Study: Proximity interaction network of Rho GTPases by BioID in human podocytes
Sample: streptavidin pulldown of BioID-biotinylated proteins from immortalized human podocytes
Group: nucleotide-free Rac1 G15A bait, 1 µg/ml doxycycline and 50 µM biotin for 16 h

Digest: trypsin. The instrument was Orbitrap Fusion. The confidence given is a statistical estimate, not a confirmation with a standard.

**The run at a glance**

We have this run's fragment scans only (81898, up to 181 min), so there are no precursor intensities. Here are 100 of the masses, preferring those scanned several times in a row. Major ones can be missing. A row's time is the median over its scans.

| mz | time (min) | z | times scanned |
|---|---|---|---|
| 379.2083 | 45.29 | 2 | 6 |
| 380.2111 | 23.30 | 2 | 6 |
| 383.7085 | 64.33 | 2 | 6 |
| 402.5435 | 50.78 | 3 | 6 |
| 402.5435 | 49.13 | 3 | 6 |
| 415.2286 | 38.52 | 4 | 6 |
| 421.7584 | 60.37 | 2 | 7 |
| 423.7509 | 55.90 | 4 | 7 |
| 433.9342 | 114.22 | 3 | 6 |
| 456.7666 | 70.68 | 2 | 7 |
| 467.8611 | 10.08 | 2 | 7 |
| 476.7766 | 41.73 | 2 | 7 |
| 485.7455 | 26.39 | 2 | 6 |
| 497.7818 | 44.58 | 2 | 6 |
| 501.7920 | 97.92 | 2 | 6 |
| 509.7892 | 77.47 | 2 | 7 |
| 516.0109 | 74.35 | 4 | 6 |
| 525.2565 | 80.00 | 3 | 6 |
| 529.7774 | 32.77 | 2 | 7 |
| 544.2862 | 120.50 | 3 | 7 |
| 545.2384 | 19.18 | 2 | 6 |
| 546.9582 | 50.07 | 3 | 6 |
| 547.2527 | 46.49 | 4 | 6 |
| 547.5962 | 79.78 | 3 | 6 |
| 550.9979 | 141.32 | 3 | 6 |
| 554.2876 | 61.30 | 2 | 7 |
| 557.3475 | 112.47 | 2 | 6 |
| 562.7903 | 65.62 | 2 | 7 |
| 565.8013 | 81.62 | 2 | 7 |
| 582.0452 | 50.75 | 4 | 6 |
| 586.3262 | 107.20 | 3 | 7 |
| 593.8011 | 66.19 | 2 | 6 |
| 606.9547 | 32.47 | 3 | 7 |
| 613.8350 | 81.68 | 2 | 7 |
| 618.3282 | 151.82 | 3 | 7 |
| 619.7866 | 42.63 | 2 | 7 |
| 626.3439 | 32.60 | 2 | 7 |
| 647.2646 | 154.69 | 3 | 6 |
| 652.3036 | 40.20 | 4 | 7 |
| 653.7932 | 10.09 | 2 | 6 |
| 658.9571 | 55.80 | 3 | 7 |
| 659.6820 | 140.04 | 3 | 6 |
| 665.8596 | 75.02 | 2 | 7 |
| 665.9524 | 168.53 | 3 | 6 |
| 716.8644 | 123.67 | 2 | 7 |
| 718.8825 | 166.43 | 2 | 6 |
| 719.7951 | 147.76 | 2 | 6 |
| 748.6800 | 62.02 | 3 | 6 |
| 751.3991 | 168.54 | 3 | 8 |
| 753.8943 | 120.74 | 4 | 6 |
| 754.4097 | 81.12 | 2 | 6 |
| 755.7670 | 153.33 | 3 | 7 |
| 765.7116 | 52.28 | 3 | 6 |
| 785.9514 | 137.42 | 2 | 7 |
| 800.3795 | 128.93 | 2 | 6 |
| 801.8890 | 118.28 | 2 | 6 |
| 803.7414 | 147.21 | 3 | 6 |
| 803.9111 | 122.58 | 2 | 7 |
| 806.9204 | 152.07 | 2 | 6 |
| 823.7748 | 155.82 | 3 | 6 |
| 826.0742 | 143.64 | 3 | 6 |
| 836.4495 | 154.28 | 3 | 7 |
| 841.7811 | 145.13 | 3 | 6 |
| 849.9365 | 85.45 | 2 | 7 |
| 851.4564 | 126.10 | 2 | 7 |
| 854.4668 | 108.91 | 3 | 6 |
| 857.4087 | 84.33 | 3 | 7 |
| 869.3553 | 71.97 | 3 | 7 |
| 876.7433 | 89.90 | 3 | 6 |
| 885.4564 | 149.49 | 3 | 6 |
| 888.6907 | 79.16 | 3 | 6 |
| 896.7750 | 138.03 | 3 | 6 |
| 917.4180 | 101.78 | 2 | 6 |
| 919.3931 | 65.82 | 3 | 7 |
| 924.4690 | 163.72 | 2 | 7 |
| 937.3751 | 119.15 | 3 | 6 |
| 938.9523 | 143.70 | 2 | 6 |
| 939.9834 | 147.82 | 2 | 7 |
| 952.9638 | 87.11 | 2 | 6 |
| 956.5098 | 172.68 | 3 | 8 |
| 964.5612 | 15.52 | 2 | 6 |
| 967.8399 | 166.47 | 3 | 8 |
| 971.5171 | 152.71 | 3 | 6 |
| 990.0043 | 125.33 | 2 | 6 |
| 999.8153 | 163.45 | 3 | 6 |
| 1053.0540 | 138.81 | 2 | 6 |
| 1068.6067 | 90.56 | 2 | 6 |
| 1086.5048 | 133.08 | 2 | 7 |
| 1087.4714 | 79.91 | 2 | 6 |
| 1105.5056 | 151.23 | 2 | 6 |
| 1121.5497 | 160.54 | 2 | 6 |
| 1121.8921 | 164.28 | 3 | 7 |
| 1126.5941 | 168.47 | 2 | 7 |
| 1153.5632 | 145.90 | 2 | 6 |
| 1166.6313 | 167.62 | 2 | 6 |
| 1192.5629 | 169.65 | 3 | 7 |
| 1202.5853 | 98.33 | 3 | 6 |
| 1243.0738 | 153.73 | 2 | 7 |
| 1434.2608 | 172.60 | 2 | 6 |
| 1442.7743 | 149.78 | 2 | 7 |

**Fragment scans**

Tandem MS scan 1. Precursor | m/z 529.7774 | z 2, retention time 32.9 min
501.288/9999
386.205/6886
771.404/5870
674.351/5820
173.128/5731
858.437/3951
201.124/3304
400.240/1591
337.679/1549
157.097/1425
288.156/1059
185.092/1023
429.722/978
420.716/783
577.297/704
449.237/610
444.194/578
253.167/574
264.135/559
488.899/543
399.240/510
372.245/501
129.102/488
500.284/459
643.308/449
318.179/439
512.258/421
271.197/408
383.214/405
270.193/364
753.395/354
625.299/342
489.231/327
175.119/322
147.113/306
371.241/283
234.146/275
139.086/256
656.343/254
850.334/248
Peptide call: SLSPPQSQSK
Estimated confidence: 99%
Source protein: BAR/IMD domain-containing adapter protein 2 (BAIAP2, Q9UQB8)
Peak assignments:
501.288/9999 = ?
386.205/6886 = y7^2
771.404/5870 = y7
674.351/5820 = y6
173.128/5731 = a2
858.437/3951 = y8
201.124/3304 = b2
400.240/1591 = ?
337.679/1549 = y6^2
157.097/1425 = int(SP-28)
288.156/1059 = b3
185.092/1023 = int(SP)
429.722/978 = y8^2
420.716/783 = y8-18^2
577.297/704 = y5
449.237/610 = y4
444.194/578 = ?
253.167/574 = ?
264.135/559 = ?
488.899/543 = ?
399.240/510 = ?
372.245/501 = ?
129.102/488 = y1-18
500.284/459 = ?
643.308/449 = ?
318.179/439 = ?
512.258/421 = ?
271.197/408 = ?
383.214/405 = ?
270.193/364 = ?
753.395/354 = y7-18
625.299/342 = int(PPQSQS)
489.231/327 = ?
175.119/322 = ?
147.113/306 = y1
371.241/283 = ?
234.146/275 = y2
139.086/256 = ?
656.343/254 = y6-18
850.334/248 = ?

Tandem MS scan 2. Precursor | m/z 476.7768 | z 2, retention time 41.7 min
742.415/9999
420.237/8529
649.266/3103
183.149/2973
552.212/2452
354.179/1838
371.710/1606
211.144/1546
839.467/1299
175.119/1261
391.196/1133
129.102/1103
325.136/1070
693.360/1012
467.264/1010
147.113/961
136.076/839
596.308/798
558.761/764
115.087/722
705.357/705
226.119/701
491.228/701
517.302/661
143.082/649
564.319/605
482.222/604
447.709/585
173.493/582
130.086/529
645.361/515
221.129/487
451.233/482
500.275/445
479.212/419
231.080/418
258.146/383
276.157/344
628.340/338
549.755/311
Peptide call: LPPQQIEK
Estimated confidence: 99%
Source protein: F-actin-capping protein subunit beta (CAPZB, P47756)
Peak assignments:
742.415/9999 = y6
420.237/8529 = y7^2
649.266/3103 = ?
183.149/2973 = a2
552.212/2452 = ?
354.179/1838 = int(PQQ)
371.710/1606 = y6^2
211.144/1546 = b2
839.467/1299 = y7
175.119/1261 = ?
391.196/1133 = ?
129.102/1103 = y1-18
325.136/1070 = ?
693.360/1012 = int(PPQQIE)
467.264/1010 = int(PQQI)
147.113/961 = y1
136.076/839 = ?
596.308/798 = int(PQQIE)
558.761/764 = ?
115.087/722 = ?
705.357/705 = ?
226.119/701 = int(PQ)
491.228/701 = ?
517.302/661 = y4
143.082/649 = ?
564.319/605 = b5
482.222/604 = ?
447.709/585 = ?
173.493/582 = ?
130.086/529 = y1-17
645.361/515 = y5
221.129/487 = ?
451.233/482 = int(PPQQ)
500.275/445 = y4-17
479.212/419 = ?
231.080/418 = ?
258.146/383 = y2-18
276.157/344 = y2
628.340/338 = y5-17
549.755/311 = ?

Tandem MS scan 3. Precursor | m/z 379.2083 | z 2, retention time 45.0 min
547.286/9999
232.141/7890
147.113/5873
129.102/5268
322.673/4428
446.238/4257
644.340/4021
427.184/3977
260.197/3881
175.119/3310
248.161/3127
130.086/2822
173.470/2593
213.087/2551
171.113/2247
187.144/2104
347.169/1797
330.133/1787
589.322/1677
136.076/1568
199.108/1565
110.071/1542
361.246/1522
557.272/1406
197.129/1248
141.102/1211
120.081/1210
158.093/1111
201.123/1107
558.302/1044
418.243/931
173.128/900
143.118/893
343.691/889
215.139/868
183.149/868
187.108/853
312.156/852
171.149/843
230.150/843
Peptide call: APDVDIK
Estimated confidence: 95%
Source protein: Neuroblast differentiation-associated protein AHNAK (AHNAK, Q09666)
Peak assignments:
547.286/9999 = ?
232.141/7890 = ?
147.113/5873 = y1
129.102/5268 = y1-18
322.673/4428 = ?
446.238/4257 = ?
644.340/4021 = ?
427.184/3977 = ?
260.197/3881 = y2
175.119/3310 = ?
248.161/3127 = ?
130.086/2822 = y1-17
173.470/2593 = ?
213.087/2551 = ?
171.113/2247 = ?
187.144/2104 = ?
347.169/1797 = ?
330.133/1787 = ?
589.322/1677 = y5
136.076/1568 = ?
199.108/1565 = ?
110.071/1542 = ?
361.246/1522 = ?
557.272/1406 = ?
197.129/1248 = ?
141.102/1211 = a2
120.081/1210 = ?
158.093/1111 = ?
201.123/1107 = ?
558.302/1044 = ?
418.243/931 = ?
173.128/900 = ?
143.118/893 = ?
343.691/889 = y6^2
215.139/868 = ?
183.149/868 = ?
187.108/853 = ?
312.156/852 = ?
171.149/843 = ?
230.150/843 = ?

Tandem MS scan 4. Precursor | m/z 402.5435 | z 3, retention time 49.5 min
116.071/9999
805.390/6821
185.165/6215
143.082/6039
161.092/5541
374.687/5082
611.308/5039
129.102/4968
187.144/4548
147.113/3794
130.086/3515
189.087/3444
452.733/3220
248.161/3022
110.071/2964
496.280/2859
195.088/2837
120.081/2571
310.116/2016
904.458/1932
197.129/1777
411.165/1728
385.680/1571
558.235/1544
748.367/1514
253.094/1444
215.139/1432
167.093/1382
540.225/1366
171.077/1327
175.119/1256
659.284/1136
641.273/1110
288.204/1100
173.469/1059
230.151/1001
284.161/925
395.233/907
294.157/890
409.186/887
Peptide call: STLVGHDTFTK
Estimated confidence: 99%
Source protein: Streptavidin (P22629, Streptomyces avidinii), a common contaminant
Peak assignments:
116.071/9999 = y2-17^2
805.390/6821 = y7
185.165/6215 = ?
143.082/6039 = ?
161.092/5541 = a2
374.687/5082 = y6^2
611.308/5039 = y5
129.102/4968 = y1-18
187.144/4548 = int(TL-28)
147.113/3794 = y1
130.086/3515 = y1-17
189.087/3444 = b2
452.733/3220 = y8^2
248.161/3022 = y2
110.071/2964 = imm. H
496.280/2859 = y4
195.088/2837 = int(GH)
120.081/2571 = imm. F
310.116/2016 = int(GHD)
904.458/1932 = y8
197.129/1777 = int(TL-18)
411.165/1728 = int(GHDT)
385.680/1571 = ?
558.235/1544 = ?
748.367/1514 = y6
253.094/1444 = int(HD)
215.139/1432 = int(TL)
167.093/1382 = int(GH-28)
540.225/1366 = ?
171.077/1327 = b2-18
175.119/1256 = ?
659.284/1136 = ?
641.273/1110 = ?
288.204/1100 = ?
173.469/1059 = ?
230.151/1001 = y2-18
284.161/925 = b3-18
395.233/907 = y3
294.157/890 = int(VGH)
409.186/887 = int(VGHD)

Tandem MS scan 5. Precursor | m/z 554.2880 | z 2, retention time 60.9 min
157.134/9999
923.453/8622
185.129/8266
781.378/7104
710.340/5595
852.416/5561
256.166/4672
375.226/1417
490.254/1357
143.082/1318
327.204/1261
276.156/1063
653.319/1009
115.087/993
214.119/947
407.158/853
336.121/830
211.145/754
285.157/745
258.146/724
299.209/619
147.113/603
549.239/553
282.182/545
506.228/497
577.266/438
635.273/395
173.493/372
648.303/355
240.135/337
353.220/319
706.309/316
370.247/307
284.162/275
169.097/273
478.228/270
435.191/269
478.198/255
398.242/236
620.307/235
Peptide call: ALAAAGYDVEK
Estimated confidence: 99%
Source protein: Histone H1.4 (H1-4, P10412) (or a close relative)
Peak assignments:
157.134/9999 = a2
923.453/8622 = y9
185.129/8266 = b2
781.378/7104 = y7
710.340/5595 = y6
852.416/5561 = y8
256.166/4672 = b3
375.226/1417 = y3
490.254/1357 = y4
143.082/1318 = int(AA)
327.204/1261 = b4
276.156/1063 = y2
653.319/1009 = y5
115.087/993 = int(AA-28)
214.119/947 = int(AAA)
407.158/853 = int(AGYD)
336.121/830 = int(GYD)
211.145/754 = ?
285.157/745 = ?
258.146/724 = y2-18
299.209/619 = a4
147.113/603 = y1
549.239/553 = ?
282.182/545 = ?
506.228/497 = ?
577.266/438 = ?
635.273/395 = ?
173.493/372 = ?
648.303/355 = ?
240.135/337 = ?
353.220/319 = ?
706.309/316 = ?
370.247/307 = a5
284.162/275 = ?
169.097/273 = ?
478.228/270 = ?
435.191/269 = int(GYDV)
478.198/255 = ?
398.242/236 = b5
620.307/235 = ?

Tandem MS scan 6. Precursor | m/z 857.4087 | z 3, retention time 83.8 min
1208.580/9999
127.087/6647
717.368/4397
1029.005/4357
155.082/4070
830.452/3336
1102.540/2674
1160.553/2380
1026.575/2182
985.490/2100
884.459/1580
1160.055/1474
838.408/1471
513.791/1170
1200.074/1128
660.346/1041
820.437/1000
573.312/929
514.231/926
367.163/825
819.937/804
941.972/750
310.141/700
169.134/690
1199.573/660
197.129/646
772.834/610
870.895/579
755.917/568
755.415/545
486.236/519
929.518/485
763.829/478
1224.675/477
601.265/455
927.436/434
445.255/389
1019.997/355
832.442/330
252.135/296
Peptide call: GPPDFSSDEEREPTPVLGSGAAAAGR
Estimated confidence: 99%
Source protein: Lamina-associated polypeptide 2, isoforms beta/gamma (TMPO, P42167)
Peak assignments:
1208.580/9999 = y24^2
127.087/6647 = a2
717.368/4397 = y9
1029.005/4357 = y21^2
155.082/4070 = b2
830.452/3336 = y10
1102.540/2674 = y22^2
1160.553/2380 = y23^2+i
1026.575/2182 = y12
985.490/2100 = y20^2
884.459/1580 = y18^2
1160.055/1474 = y23^2
838.408/1471 = y25^3
513.791/1170 = y12^2
1200.074/1128 = y24-17^2
660.346/1041 = y8
820.437/1000 = y17^2+i
573.312/929 = y7
514.231/926 = b5
367.163/825 = b4
819.937/804 = y17^2
941.972/750 = y19^2
310.141/700 = int(PPD)
169.134/690 = int(PV-28)
1199.573/660 = y24-18^2
197.129/646 = int(PV)
772.834/610 = b14^2
870.895/579 = b16^2
755.917/568 = y16^2+i
755.415/545 = y16^2
486.236/519 = a5
929.518/485 = y11
763.829/478 = b14-18^2
1224.675/477 = y14
601.265/455 = b6
927.436/434 = b17^2
445.255/389 = y5
1019.997/355 = y21-18^2
832.442/330 = ?
252.135/296 = b3

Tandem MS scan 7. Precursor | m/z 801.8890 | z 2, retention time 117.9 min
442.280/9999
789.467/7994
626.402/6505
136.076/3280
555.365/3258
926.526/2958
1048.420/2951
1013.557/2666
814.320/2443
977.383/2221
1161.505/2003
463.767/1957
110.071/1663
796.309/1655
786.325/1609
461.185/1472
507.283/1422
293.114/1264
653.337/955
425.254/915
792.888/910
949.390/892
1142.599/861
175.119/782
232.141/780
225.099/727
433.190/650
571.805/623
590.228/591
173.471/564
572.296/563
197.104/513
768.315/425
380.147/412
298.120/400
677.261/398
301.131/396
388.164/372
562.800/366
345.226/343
Peptide call: [Gln->pyro-Glu]-QWYESHYALPLGR
Estimated confidence: 99%
Source protein: Small ribosomal subunit protein eS8 (RPS8, P62241)
Peak assignments:
442.280/9999 = y4
789.467/7994 = y7
626.402/6505 = y6
136.076/3280 = imm. Y
555.365/3258 = y5
926.526/2958 = y8
1048.420/2951 = b8
1013.557/2666 = y9
814.320/2443 = b6
977.383/2221 = b7
1161.505/2003 = b9
463.767/1957 = y8^2
110.071/1663 = imm. H
796.309/1655 = b6-18
786.325/1609 = a6
461.185/1472 = b3
507.283/1422 = y9^2
293.114/1264 = int(YE)
653.337/955 = y11^2
425.254/915 = y4-17
792.888/910 = precursor-18^2
949.390/892 = a7
1142.599/861 = y10
175.119/782 = y1
232.141/780 = y2
225.099/727 = int(SH)
433.190/650 = a3
571.805/623 = y10^2
590.228/591 = b4
173.471/564 = ?
572.296/563 = ?
197.104/513 = int(SH-28)
768.315/425 = ?
380.147/412 = int(YES)
298.120/400 = b2
677.261/398 = b5
301.131/396 = int(HY)
388.164/372 = int(SHY)
562.800/366 = y10-18^2
345.226/343 = y3

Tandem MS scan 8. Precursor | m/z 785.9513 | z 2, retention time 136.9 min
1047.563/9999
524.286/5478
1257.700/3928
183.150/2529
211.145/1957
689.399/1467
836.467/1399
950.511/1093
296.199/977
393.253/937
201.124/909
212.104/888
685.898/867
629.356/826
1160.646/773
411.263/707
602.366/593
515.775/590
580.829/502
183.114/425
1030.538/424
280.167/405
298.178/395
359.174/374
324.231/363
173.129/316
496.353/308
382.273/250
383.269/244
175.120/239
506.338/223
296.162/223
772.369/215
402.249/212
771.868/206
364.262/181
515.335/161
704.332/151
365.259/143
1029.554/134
Peptide call: ISLPLPNFSSLNLR
Estimated confidence: 99%
Source protein: Vimentin (VIM, P08670)
Peak assignments:
1047.563/9999 = y9
524.286/5478 = y9^2
1257.700/3928 = y11
183.150/2529 = int(LP-28)
211.145/1957 = int(LP)
689.399/1467 = y6
836.467/1399 = y7
950.511/1093 = y8
296.199/977 = b3-18
393.253/937 = b4-18
201.124/909 = b2
212.104/888 = int(PN)
685.898/867 = y12^2
629.356/826 = y11^2
1160.646/773 = y10
411.263/707 = b4
602.366/593 = y5
515.775/590 = y9-17^2
580.829/502 = y10^2
183.114/425 = b2-18
1030.538/424 = y9-17
280.167/405 = int(SLP-18)
298.178/395 = int(SLP)
359.174/374 = int(PNF)
324.231/363 = int(LPL)
173.129/316 = a2
496.353/308 = ?
382.273/250 = ?
383.269/244 = a4
175.120/239 = y1
506.338/223 = b5-18
296.162/223 = ?
772.369/215 = ?
402.249/212 = y3
771.868/206 = ?
364.262/181 = ?
515.335/161 = y4
704.332/151 = ?
365.259/143 = ?
1029.554/134 = y9-18

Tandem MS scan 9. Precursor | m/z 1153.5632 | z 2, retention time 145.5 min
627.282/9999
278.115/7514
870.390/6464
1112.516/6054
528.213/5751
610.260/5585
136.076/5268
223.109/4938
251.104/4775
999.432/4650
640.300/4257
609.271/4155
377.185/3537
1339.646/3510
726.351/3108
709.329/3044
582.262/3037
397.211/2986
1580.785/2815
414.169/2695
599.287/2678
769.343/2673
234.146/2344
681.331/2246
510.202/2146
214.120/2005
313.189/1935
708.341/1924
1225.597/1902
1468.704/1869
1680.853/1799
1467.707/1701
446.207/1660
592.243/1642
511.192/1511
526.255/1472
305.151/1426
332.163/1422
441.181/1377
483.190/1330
Peptide call: SYYNVVLQNILETENEYSK
Estimated confidence: 99%
Source protein: Rho guanine nucleotide exchange factor 7 (ARHGEF7, Q14155)
Peak assignments:
627.282/9999 = b5
278.115/7514 = int(YN)
870.390/6464 = y7
1112.516/6054 = y9
528.213/5751 = b4
610.260/5585 = b5-17
136.076/5268 = imm. Y
223.109/4938 = a2
251.104/4775 = b2
999.432/4650 = y8
640.300/4257 = y5
609.271/4155 = b5-18
377.185/3537 = int(YNV)
1339.646/3510 = y11
726.351/3108 = b6
709.329/3044 = b6-17
582.262/3037 = ?
397.211/2986 = y3
1580.785/2815 = y13
414.169/2695 = b3
599.287/2678 = a5
769.343/2673 = y6
234.146/2344 = y2
681.331/2246 = ?
510.202/2146 = b4-18
214.120/2005 = int(NV)
313.189/1935 = int(NVV)
708.341/1924 = b6-18
1225.597/1902 = y10
1468.704/1869 = y12+i
1680.853/1799 = ?
1467.707/1701 = y12
446.207/1660 = ?
592.243/1642 = ?
511.192/1511 = ?
526.255/1472 = y4
305.151/1426 = ?
332.163/1422 = ?
441.181/1377 = int(YYN)
483.190/1330 = ?

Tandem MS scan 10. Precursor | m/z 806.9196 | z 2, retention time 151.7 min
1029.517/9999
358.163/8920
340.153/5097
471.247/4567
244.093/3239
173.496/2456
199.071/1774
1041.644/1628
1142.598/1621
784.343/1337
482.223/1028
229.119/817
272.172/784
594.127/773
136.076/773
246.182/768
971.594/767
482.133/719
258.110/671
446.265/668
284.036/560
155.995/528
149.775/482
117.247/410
Peptide call: [Formyl]-LSELLPEEVEAEVK
Estimated confidence: 35%
Source protein: Nucleolar protein 58 (NOP58, Q9Y2X3), if the peptide is right
Peak assignments:
1029.517/9999 = y9
358.163/8920 = b3
340.153/5097 = b3-18
471.247/4567 = b4
244.093/3239 = ?
173.496/2456 = ?
199.071/1774 = ?
1041.644/1628 = ?
1142.598/1621 = y10
784.343/1337 = ?
482.223/1028 = ?
229.119/817 = b2
272.172/784 = ?
594.127/773 = ?
136.076/773 = ?
246.182/768 = y2
971.594/767 = ?
482.133/719 = ?
258.110/671 = ?
446.265/668 = y4
284.036/560 = ?
155.995/528 = ?
149.775/482 = ?
117.247/410 = ?

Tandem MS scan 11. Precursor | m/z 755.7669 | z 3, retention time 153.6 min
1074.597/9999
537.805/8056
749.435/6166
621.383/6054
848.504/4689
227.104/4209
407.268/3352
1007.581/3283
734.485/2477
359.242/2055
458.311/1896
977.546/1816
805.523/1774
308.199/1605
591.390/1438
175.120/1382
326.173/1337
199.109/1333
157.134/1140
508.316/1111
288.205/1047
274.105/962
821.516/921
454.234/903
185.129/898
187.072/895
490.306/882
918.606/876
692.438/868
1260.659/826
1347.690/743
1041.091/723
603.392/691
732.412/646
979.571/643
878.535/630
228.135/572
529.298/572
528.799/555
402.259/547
Peptide call: LAPPLVTLLSGEPEVQYVALR
Estimated confidence: 99%
Source protein: AP-2 complex subunit beta (AP2B1, P63010)
Peak assignments:
1074.597/9999 = y9
537.805/8056 = y9^2
749.435/6166 = y6
621.383/6054 = ?
848.504/4689 = y7
227.104/4209 = int(EP)
407.268/3352 = int(PPLV)
1007.581/3283 = ?
734.485/2477 = ?
359.242/2055 = y3
458.311/1896 = y4
977.546/1816 = y8
805.523/1774 = b8
308.199/1605 = int(PPL)
591.390/1438 = b6
175.120/1382 = y1
326.173/1337 = int(PEV)
199.109/1333 = int(EP-28)
157.134/1140 = a2
508.316/1111 = int(PPLVT)
288.205/1047 = y2
274.105/962 = int(SGE)
821.516/921 = ?
454.234/903 = int(PEVQ)
185.129/898 = b2
187.072/895 = int(GE)
490.306/882 = ?
918.606/876 = b9
692.438/868 = b7
1260.659/826 = y11
1347.690/743 = y12
1041.091/723 = y19^2
603.392/691 = ?
732.412/646 = y6-17
979.571/643 = ?
878.535/630 = ?
228.135/572 = int(VQ)
529.298/572 = y9-18^2+i
528.799/555 = y9-18^2
402.259/547 = ?

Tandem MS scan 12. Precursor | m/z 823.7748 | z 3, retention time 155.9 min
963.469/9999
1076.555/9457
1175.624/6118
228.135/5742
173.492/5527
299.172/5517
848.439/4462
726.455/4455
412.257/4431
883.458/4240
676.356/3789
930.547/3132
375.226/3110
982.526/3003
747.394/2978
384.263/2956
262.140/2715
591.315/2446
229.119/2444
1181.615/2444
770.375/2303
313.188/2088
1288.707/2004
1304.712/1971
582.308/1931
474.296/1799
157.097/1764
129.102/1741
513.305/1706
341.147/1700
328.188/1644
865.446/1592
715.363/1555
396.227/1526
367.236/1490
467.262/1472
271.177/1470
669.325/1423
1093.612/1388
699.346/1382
Peptide call: GVAALTSDPAVQAIVLDTASDVLDK
Estimated confidence: 99%
Source protein: Talin-1 (TLN1, Q9Y490)
Peak assignments:
963.469/9999 = y9
1076.555/9457 = y10
1175.624/6118 = y11
228.135/5742 = b3
173.492/5527 = ?
299.172/5517 = b4
848.439/4462 = y8
726.455/4455 = ?
412.257/4431 = b5
883.458/4240 = b10
676.356/3789 = y6
930.547/3132 = ?
375.226/3110 = y3
982.526/3003 = b11
747.394/2978 = y7
384.263/2956 = a5
262.140/2715 = y2
591.315/2446 = ?
229.119/2444 = ?
1181.615/2444 = b13
770.375/2303 = ?
313.188/2088 = int(QAI)
1288.707/2004 = y12
1304.712/1971 = ?
582.308/1931 = ?
474.296/1799 = y4
157.097/1764 = b2
129.102/1741 = a2
513.305/1706 = b6
341.147/1700 = ?
328.188/1644 = ?
865.446/1592 = b10-18
715.363/1555 = b8
396.227/1526 = int(PAVQ)
367.236/1490 = ?
467.262/1472 = int(PAVQA)
271.177/1470 = a4
669.325/1423 = ?
1093.612/1388 = ?
699.346/1382 = ?
Likely interfering peptide: DLVAQTAQPDQPNYGFPLDLLR (3+), giving b2 229.119, b3 328.188, y6 726.455, y8 930.547, y9 1093.612, y11 1304.712

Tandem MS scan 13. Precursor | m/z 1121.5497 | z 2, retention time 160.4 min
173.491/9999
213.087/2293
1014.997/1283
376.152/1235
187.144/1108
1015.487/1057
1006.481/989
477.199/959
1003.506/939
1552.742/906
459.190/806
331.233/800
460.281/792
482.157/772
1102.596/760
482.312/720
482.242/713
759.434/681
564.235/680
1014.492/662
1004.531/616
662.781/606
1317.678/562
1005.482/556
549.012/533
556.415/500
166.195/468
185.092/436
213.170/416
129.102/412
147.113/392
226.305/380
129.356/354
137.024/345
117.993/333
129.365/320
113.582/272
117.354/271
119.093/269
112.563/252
Peptide call: TIPDYTSFNTVDEWLEAIK
Estimated confidence: 90%
Source protein: Ephrin type-B receptor 2 (EPHB2, P29323)
Peak assignments:
173.491/9999 = ?
213.087/2293 = ?
1014.997/1283 = y17^2+i
376.152/1235 = ?
187.144/1108 = a2
1015.487/1057 = ?
1006.481/989 = ?
477.199/959 = ?
1003.506/939 = y8
1552.742/906 = ?
459.190/806 = ?
331.233/800 = y3
460.281/792 = y4
482.157/772 = ?
1102.596/760 = y9
482.312/720 = ?
482.242/713 = ?
759.434/681 = y6
564.235/680 = ?
1014.492/662 = y17^2
1004.531/616 = ?
662.781/606 = ?
1317.678/562 = y11
1005.482/556 = y17-18^2
549.012/533 = ?
556.415/500 = ?
166.195/468 = ?
185.092/436 = ?
213.170/416 = ?
129.102/412 = y1-18
147.113/392 = y1
226.305/380 = ?
129.356/354 = ?
137.024/345 = ?
117.993/333 = ?
129.365/320 = ?
113.582/272 = ?
117.354/271 = ?
119.093/269 = ?
112.563/252 = ?

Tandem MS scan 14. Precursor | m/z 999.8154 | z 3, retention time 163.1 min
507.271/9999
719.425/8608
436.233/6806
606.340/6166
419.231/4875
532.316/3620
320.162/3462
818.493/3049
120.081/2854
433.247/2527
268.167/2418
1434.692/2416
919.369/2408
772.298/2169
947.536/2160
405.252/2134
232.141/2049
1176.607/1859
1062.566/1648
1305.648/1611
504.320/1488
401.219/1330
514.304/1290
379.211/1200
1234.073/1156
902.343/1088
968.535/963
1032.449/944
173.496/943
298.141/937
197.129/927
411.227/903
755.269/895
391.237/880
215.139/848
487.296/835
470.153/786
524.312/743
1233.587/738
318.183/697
Peptide call: ITAFVPNDGC[Carboxymethyl]LNFIEENDEVLVAGFGR
Estimated confidence: 99%
Source protein: Small ribosomal subunit protein uS12 (RPS23, P62266)
Peak assignments:
507.271/9999 = y5
719.425/8608 = y7
436.233/6806 = y4
606.340/6166 = y6
419.231/4875 = int(TAFV)
532.316/3620 = b5
320.162/3462 = int(TAF)
818.493/3049 = y8
120.081/2854 = imm. F
433.247/2527 = b4
268.167/2418 = b3-18
1434.692/2416 = y13
919.369/2408 = ?
772.298/2169 = ?
947.536/2160 = y9
405.252/2134 = a4
232.141/2049 = y2
1176.607/1859 = y11
1062.566/1648 = y10
1305.648/1611 = y12
504.320/1488 = a5
401.219/1330 = ?
514.304/1290 = b5-18
379.211/1200 = y3
1234.073/1156 = ?
902.343/1088 = ?
968.535/963 = ?
1032.449/944 = ?
173.496/943 = ?
298.141/937 = ?
197.129/927 = b2-18
411.227/903 = ?
755.269/895 = ?
391.237/880 = ?
215.139/848 = b2
487.296/835 = ?
470.153/786 = ?
524.312/743 = ?
1233.587/738 = ?
318.183/697 = int(AFV)

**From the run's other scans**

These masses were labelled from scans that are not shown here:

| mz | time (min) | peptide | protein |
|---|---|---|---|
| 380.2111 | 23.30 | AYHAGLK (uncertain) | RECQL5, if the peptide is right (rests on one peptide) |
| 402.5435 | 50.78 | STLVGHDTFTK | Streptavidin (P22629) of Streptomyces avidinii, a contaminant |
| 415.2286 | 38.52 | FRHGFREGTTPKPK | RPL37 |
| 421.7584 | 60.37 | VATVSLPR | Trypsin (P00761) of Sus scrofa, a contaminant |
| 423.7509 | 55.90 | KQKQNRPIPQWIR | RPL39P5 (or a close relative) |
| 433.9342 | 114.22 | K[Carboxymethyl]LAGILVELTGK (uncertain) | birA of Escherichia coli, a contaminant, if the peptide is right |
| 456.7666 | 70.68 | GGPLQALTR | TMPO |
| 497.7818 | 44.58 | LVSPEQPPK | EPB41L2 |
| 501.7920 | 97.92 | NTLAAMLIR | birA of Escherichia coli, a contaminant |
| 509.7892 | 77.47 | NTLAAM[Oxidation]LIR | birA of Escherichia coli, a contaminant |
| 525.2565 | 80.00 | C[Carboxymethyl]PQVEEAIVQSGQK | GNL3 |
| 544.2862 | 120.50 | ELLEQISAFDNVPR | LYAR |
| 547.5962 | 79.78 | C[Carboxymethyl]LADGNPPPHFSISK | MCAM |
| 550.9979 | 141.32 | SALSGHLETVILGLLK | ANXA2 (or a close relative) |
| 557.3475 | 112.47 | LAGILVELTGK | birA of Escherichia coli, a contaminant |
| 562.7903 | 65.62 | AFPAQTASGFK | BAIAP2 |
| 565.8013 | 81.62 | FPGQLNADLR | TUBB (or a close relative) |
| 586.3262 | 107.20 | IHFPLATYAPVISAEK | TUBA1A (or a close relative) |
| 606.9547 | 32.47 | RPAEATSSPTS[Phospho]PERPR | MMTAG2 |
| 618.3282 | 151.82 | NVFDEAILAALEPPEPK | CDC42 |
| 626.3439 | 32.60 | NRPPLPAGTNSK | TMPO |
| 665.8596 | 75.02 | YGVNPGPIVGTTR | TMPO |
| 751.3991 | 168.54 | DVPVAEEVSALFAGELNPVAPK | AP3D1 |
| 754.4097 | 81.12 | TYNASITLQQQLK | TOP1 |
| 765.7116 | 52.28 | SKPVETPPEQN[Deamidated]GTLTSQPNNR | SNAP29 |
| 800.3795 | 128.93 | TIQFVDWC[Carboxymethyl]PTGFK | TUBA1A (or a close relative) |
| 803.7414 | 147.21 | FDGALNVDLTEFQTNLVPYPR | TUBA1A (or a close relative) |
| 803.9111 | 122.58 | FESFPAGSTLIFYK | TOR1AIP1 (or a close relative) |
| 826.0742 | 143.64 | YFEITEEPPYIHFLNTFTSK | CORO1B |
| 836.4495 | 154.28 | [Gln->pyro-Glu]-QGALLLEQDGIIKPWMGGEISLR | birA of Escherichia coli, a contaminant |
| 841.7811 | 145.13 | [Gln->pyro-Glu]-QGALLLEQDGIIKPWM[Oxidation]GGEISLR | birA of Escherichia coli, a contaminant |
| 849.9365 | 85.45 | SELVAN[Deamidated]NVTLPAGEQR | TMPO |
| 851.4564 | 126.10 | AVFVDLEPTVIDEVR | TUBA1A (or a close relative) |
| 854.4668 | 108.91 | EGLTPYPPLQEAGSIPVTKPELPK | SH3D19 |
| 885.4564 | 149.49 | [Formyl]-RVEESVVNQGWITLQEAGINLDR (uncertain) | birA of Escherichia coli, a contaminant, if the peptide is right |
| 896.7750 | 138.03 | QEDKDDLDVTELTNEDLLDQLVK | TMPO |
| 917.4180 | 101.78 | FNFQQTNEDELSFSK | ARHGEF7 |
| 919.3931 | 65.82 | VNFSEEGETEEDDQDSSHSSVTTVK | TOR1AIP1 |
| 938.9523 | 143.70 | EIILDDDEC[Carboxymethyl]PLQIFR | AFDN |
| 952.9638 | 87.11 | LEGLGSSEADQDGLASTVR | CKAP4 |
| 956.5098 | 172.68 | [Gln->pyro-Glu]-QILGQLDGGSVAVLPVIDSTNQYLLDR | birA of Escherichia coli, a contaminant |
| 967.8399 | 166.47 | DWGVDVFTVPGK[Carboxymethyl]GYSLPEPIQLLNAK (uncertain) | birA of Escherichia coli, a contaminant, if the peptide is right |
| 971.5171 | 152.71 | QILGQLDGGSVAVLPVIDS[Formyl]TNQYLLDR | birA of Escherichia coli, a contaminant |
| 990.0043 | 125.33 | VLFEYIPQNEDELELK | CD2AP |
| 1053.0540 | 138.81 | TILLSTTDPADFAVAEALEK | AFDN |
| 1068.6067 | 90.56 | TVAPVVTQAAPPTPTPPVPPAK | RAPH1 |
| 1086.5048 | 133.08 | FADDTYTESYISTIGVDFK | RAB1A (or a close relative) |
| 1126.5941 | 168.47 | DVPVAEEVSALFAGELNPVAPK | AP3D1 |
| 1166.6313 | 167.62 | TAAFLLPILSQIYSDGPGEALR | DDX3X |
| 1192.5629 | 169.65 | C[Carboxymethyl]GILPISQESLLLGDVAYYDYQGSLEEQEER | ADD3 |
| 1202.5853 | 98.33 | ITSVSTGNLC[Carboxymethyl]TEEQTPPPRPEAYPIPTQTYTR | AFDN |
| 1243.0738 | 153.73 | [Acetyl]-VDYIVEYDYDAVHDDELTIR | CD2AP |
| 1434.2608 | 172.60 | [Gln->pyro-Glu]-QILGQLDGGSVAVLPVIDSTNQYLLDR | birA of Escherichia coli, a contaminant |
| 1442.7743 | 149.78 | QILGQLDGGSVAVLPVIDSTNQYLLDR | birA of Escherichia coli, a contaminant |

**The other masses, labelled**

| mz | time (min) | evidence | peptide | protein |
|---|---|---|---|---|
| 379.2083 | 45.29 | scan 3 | APDVDIK | AHNAK |
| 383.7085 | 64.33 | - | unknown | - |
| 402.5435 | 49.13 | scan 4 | STLVGHDTFTK | Streptavidin (P22629) of Streptomyces avidinii, a contaminant |
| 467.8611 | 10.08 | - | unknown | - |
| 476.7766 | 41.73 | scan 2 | LPPQQIEK | CAPZB |
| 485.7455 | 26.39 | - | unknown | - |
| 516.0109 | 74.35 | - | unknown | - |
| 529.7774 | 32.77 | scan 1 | SLSPPQSQSK | BAIAP2 |
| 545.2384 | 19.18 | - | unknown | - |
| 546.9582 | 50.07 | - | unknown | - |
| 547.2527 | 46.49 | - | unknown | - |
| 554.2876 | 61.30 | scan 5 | ALAAAGYDVEK | H1-4 (or a close relative) |
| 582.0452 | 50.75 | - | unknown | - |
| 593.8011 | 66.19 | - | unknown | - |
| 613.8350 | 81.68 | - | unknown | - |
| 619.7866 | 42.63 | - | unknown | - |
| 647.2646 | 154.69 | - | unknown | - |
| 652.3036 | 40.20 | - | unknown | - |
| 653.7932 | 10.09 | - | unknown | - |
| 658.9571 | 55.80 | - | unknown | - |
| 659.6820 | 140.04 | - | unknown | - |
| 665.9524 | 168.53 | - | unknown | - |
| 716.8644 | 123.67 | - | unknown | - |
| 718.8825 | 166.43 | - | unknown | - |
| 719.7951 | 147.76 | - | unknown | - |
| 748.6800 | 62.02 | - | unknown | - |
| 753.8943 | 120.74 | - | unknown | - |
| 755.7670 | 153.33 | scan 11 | LAPPLVTLLSGEPEVQYVALR | AP2B1 |
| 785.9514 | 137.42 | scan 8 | ISLPLPNFSSLNLR | VIM |
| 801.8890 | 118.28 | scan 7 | [Gln->pyro-Glu]-QWYESHYALPLGR | RPS8 |
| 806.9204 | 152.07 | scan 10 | [Formyl]-LSELLPEEVEAEVK (only a guess) | NOP58, if the peptide is right |
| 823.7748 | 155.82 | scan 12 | GVAALTSDPAVQAIVLDTASDVLDK | TLN1 |
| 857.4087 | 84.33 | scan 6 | GPPDFSSDEEREPTPVLGSGAAAAGR | TMPO |
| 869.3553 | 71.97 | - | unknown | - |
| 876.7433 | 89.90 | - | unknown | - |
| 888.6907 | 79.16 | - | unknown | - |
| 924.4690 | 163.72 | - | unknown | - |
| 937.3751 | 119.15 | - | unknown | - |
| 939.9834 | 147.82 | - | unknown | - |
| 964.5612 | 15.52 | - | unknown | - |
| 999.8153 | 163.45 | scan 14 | ITAFVPNDGC[Carboxymethyl]LNFIEENDEVLVAGFGR | RPS23 |
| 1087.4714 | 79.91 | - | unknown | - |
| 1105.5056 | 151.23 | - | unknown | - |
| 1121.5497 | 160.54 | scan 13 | TIPDYTSFNTVDEWLEAIK | EPHB2 |
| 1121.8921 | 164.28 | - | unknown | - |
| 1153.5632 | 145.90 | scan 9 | SYYNVVLQNILETENEYSK | ARHGEF7 |

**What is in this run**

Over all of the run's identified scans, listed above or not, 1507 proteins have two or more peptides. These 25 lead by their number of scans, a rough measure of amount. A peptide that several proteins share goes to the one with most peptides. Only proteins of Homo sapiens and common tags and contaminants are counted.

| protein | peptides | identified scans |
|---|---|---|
| Bifunctional ligase/repressor BirA (birA, P06709, Escherichia coli), a common contaminant | 53 | 701 |
| Cell growth-regulating nucleolar protein (LYAR, Q9NX58) | 84 | 511 |
| Streptavidin (P22629, Streptomyces avidinii), a common contaminant | 34 | 491 |
| Lamina-associated polypeptide 2, isoforms beta/gamma (TMPO, P42167) | 78 | 465 |
| Neuroblast differentiation-associated protein AHNAK (AHNAK, Q09666) | 183 | 391 |
| Afadin (AFDN, P55196) | 107 | 342 |
| Filamin-A (FLNA, P21333) | 138 | 329 |
| Talin-1 (TLN1, Q9Y490) | 122 | 317 |
| CD2-associated protein (CD2AP, Q9Y5K6) | 58 | 273 |
| Band 4.1-like protein 2 (EPB41L2, O43491) | 76 | 245 |
| Ankycorbin (RAI14, Q9P0K7) | 78 | 237 |
| Band 4.1-like protein 3 (EPB41L3, Q9Y2J2) | 56 | 206 |
| Cytoplasmic FMR1-interacting protein 1 (CYFIP1, Q7L576) | 60 | 178 |
| Tubulin beta chain (TUBB, P07437) | 37 | 173 |
| Tight junction protein 1 (TJP1, Q07157) | 75 | 166 |
| Myosin phosphatase Rho-interacting protein (MPRIP, Q6WCQ1) | 65 | 164 |
| Ras-related C3 botulinum toxin substrate 1 (RAC1, P63000) | 32 | 160 |
| Tubulin alpha-1A chain (TUBA1A, Q71U36) (or a close relative) | 34 | 159 |
| Catenin delta-1 (CTNND1, O60716) | 52 | 158 |
| Alpha-adducin (ADD1, P35611) | 49 | 154 |
| Gamma-adducin (ADD3, Q9UEY8) | 49 | 153 |
| Histone H1.4 (H1-4, P10412) | 38 | 152 |
| Vimentin (VIM, P08670) | 42 | 143 |
| Pyruvate carboxylase, mitochondrial (PC, P11498) | 54 | 140 |
| ARF GTPase-activating protein GIT2 (GIT2, Q14161) | 46 | 138 |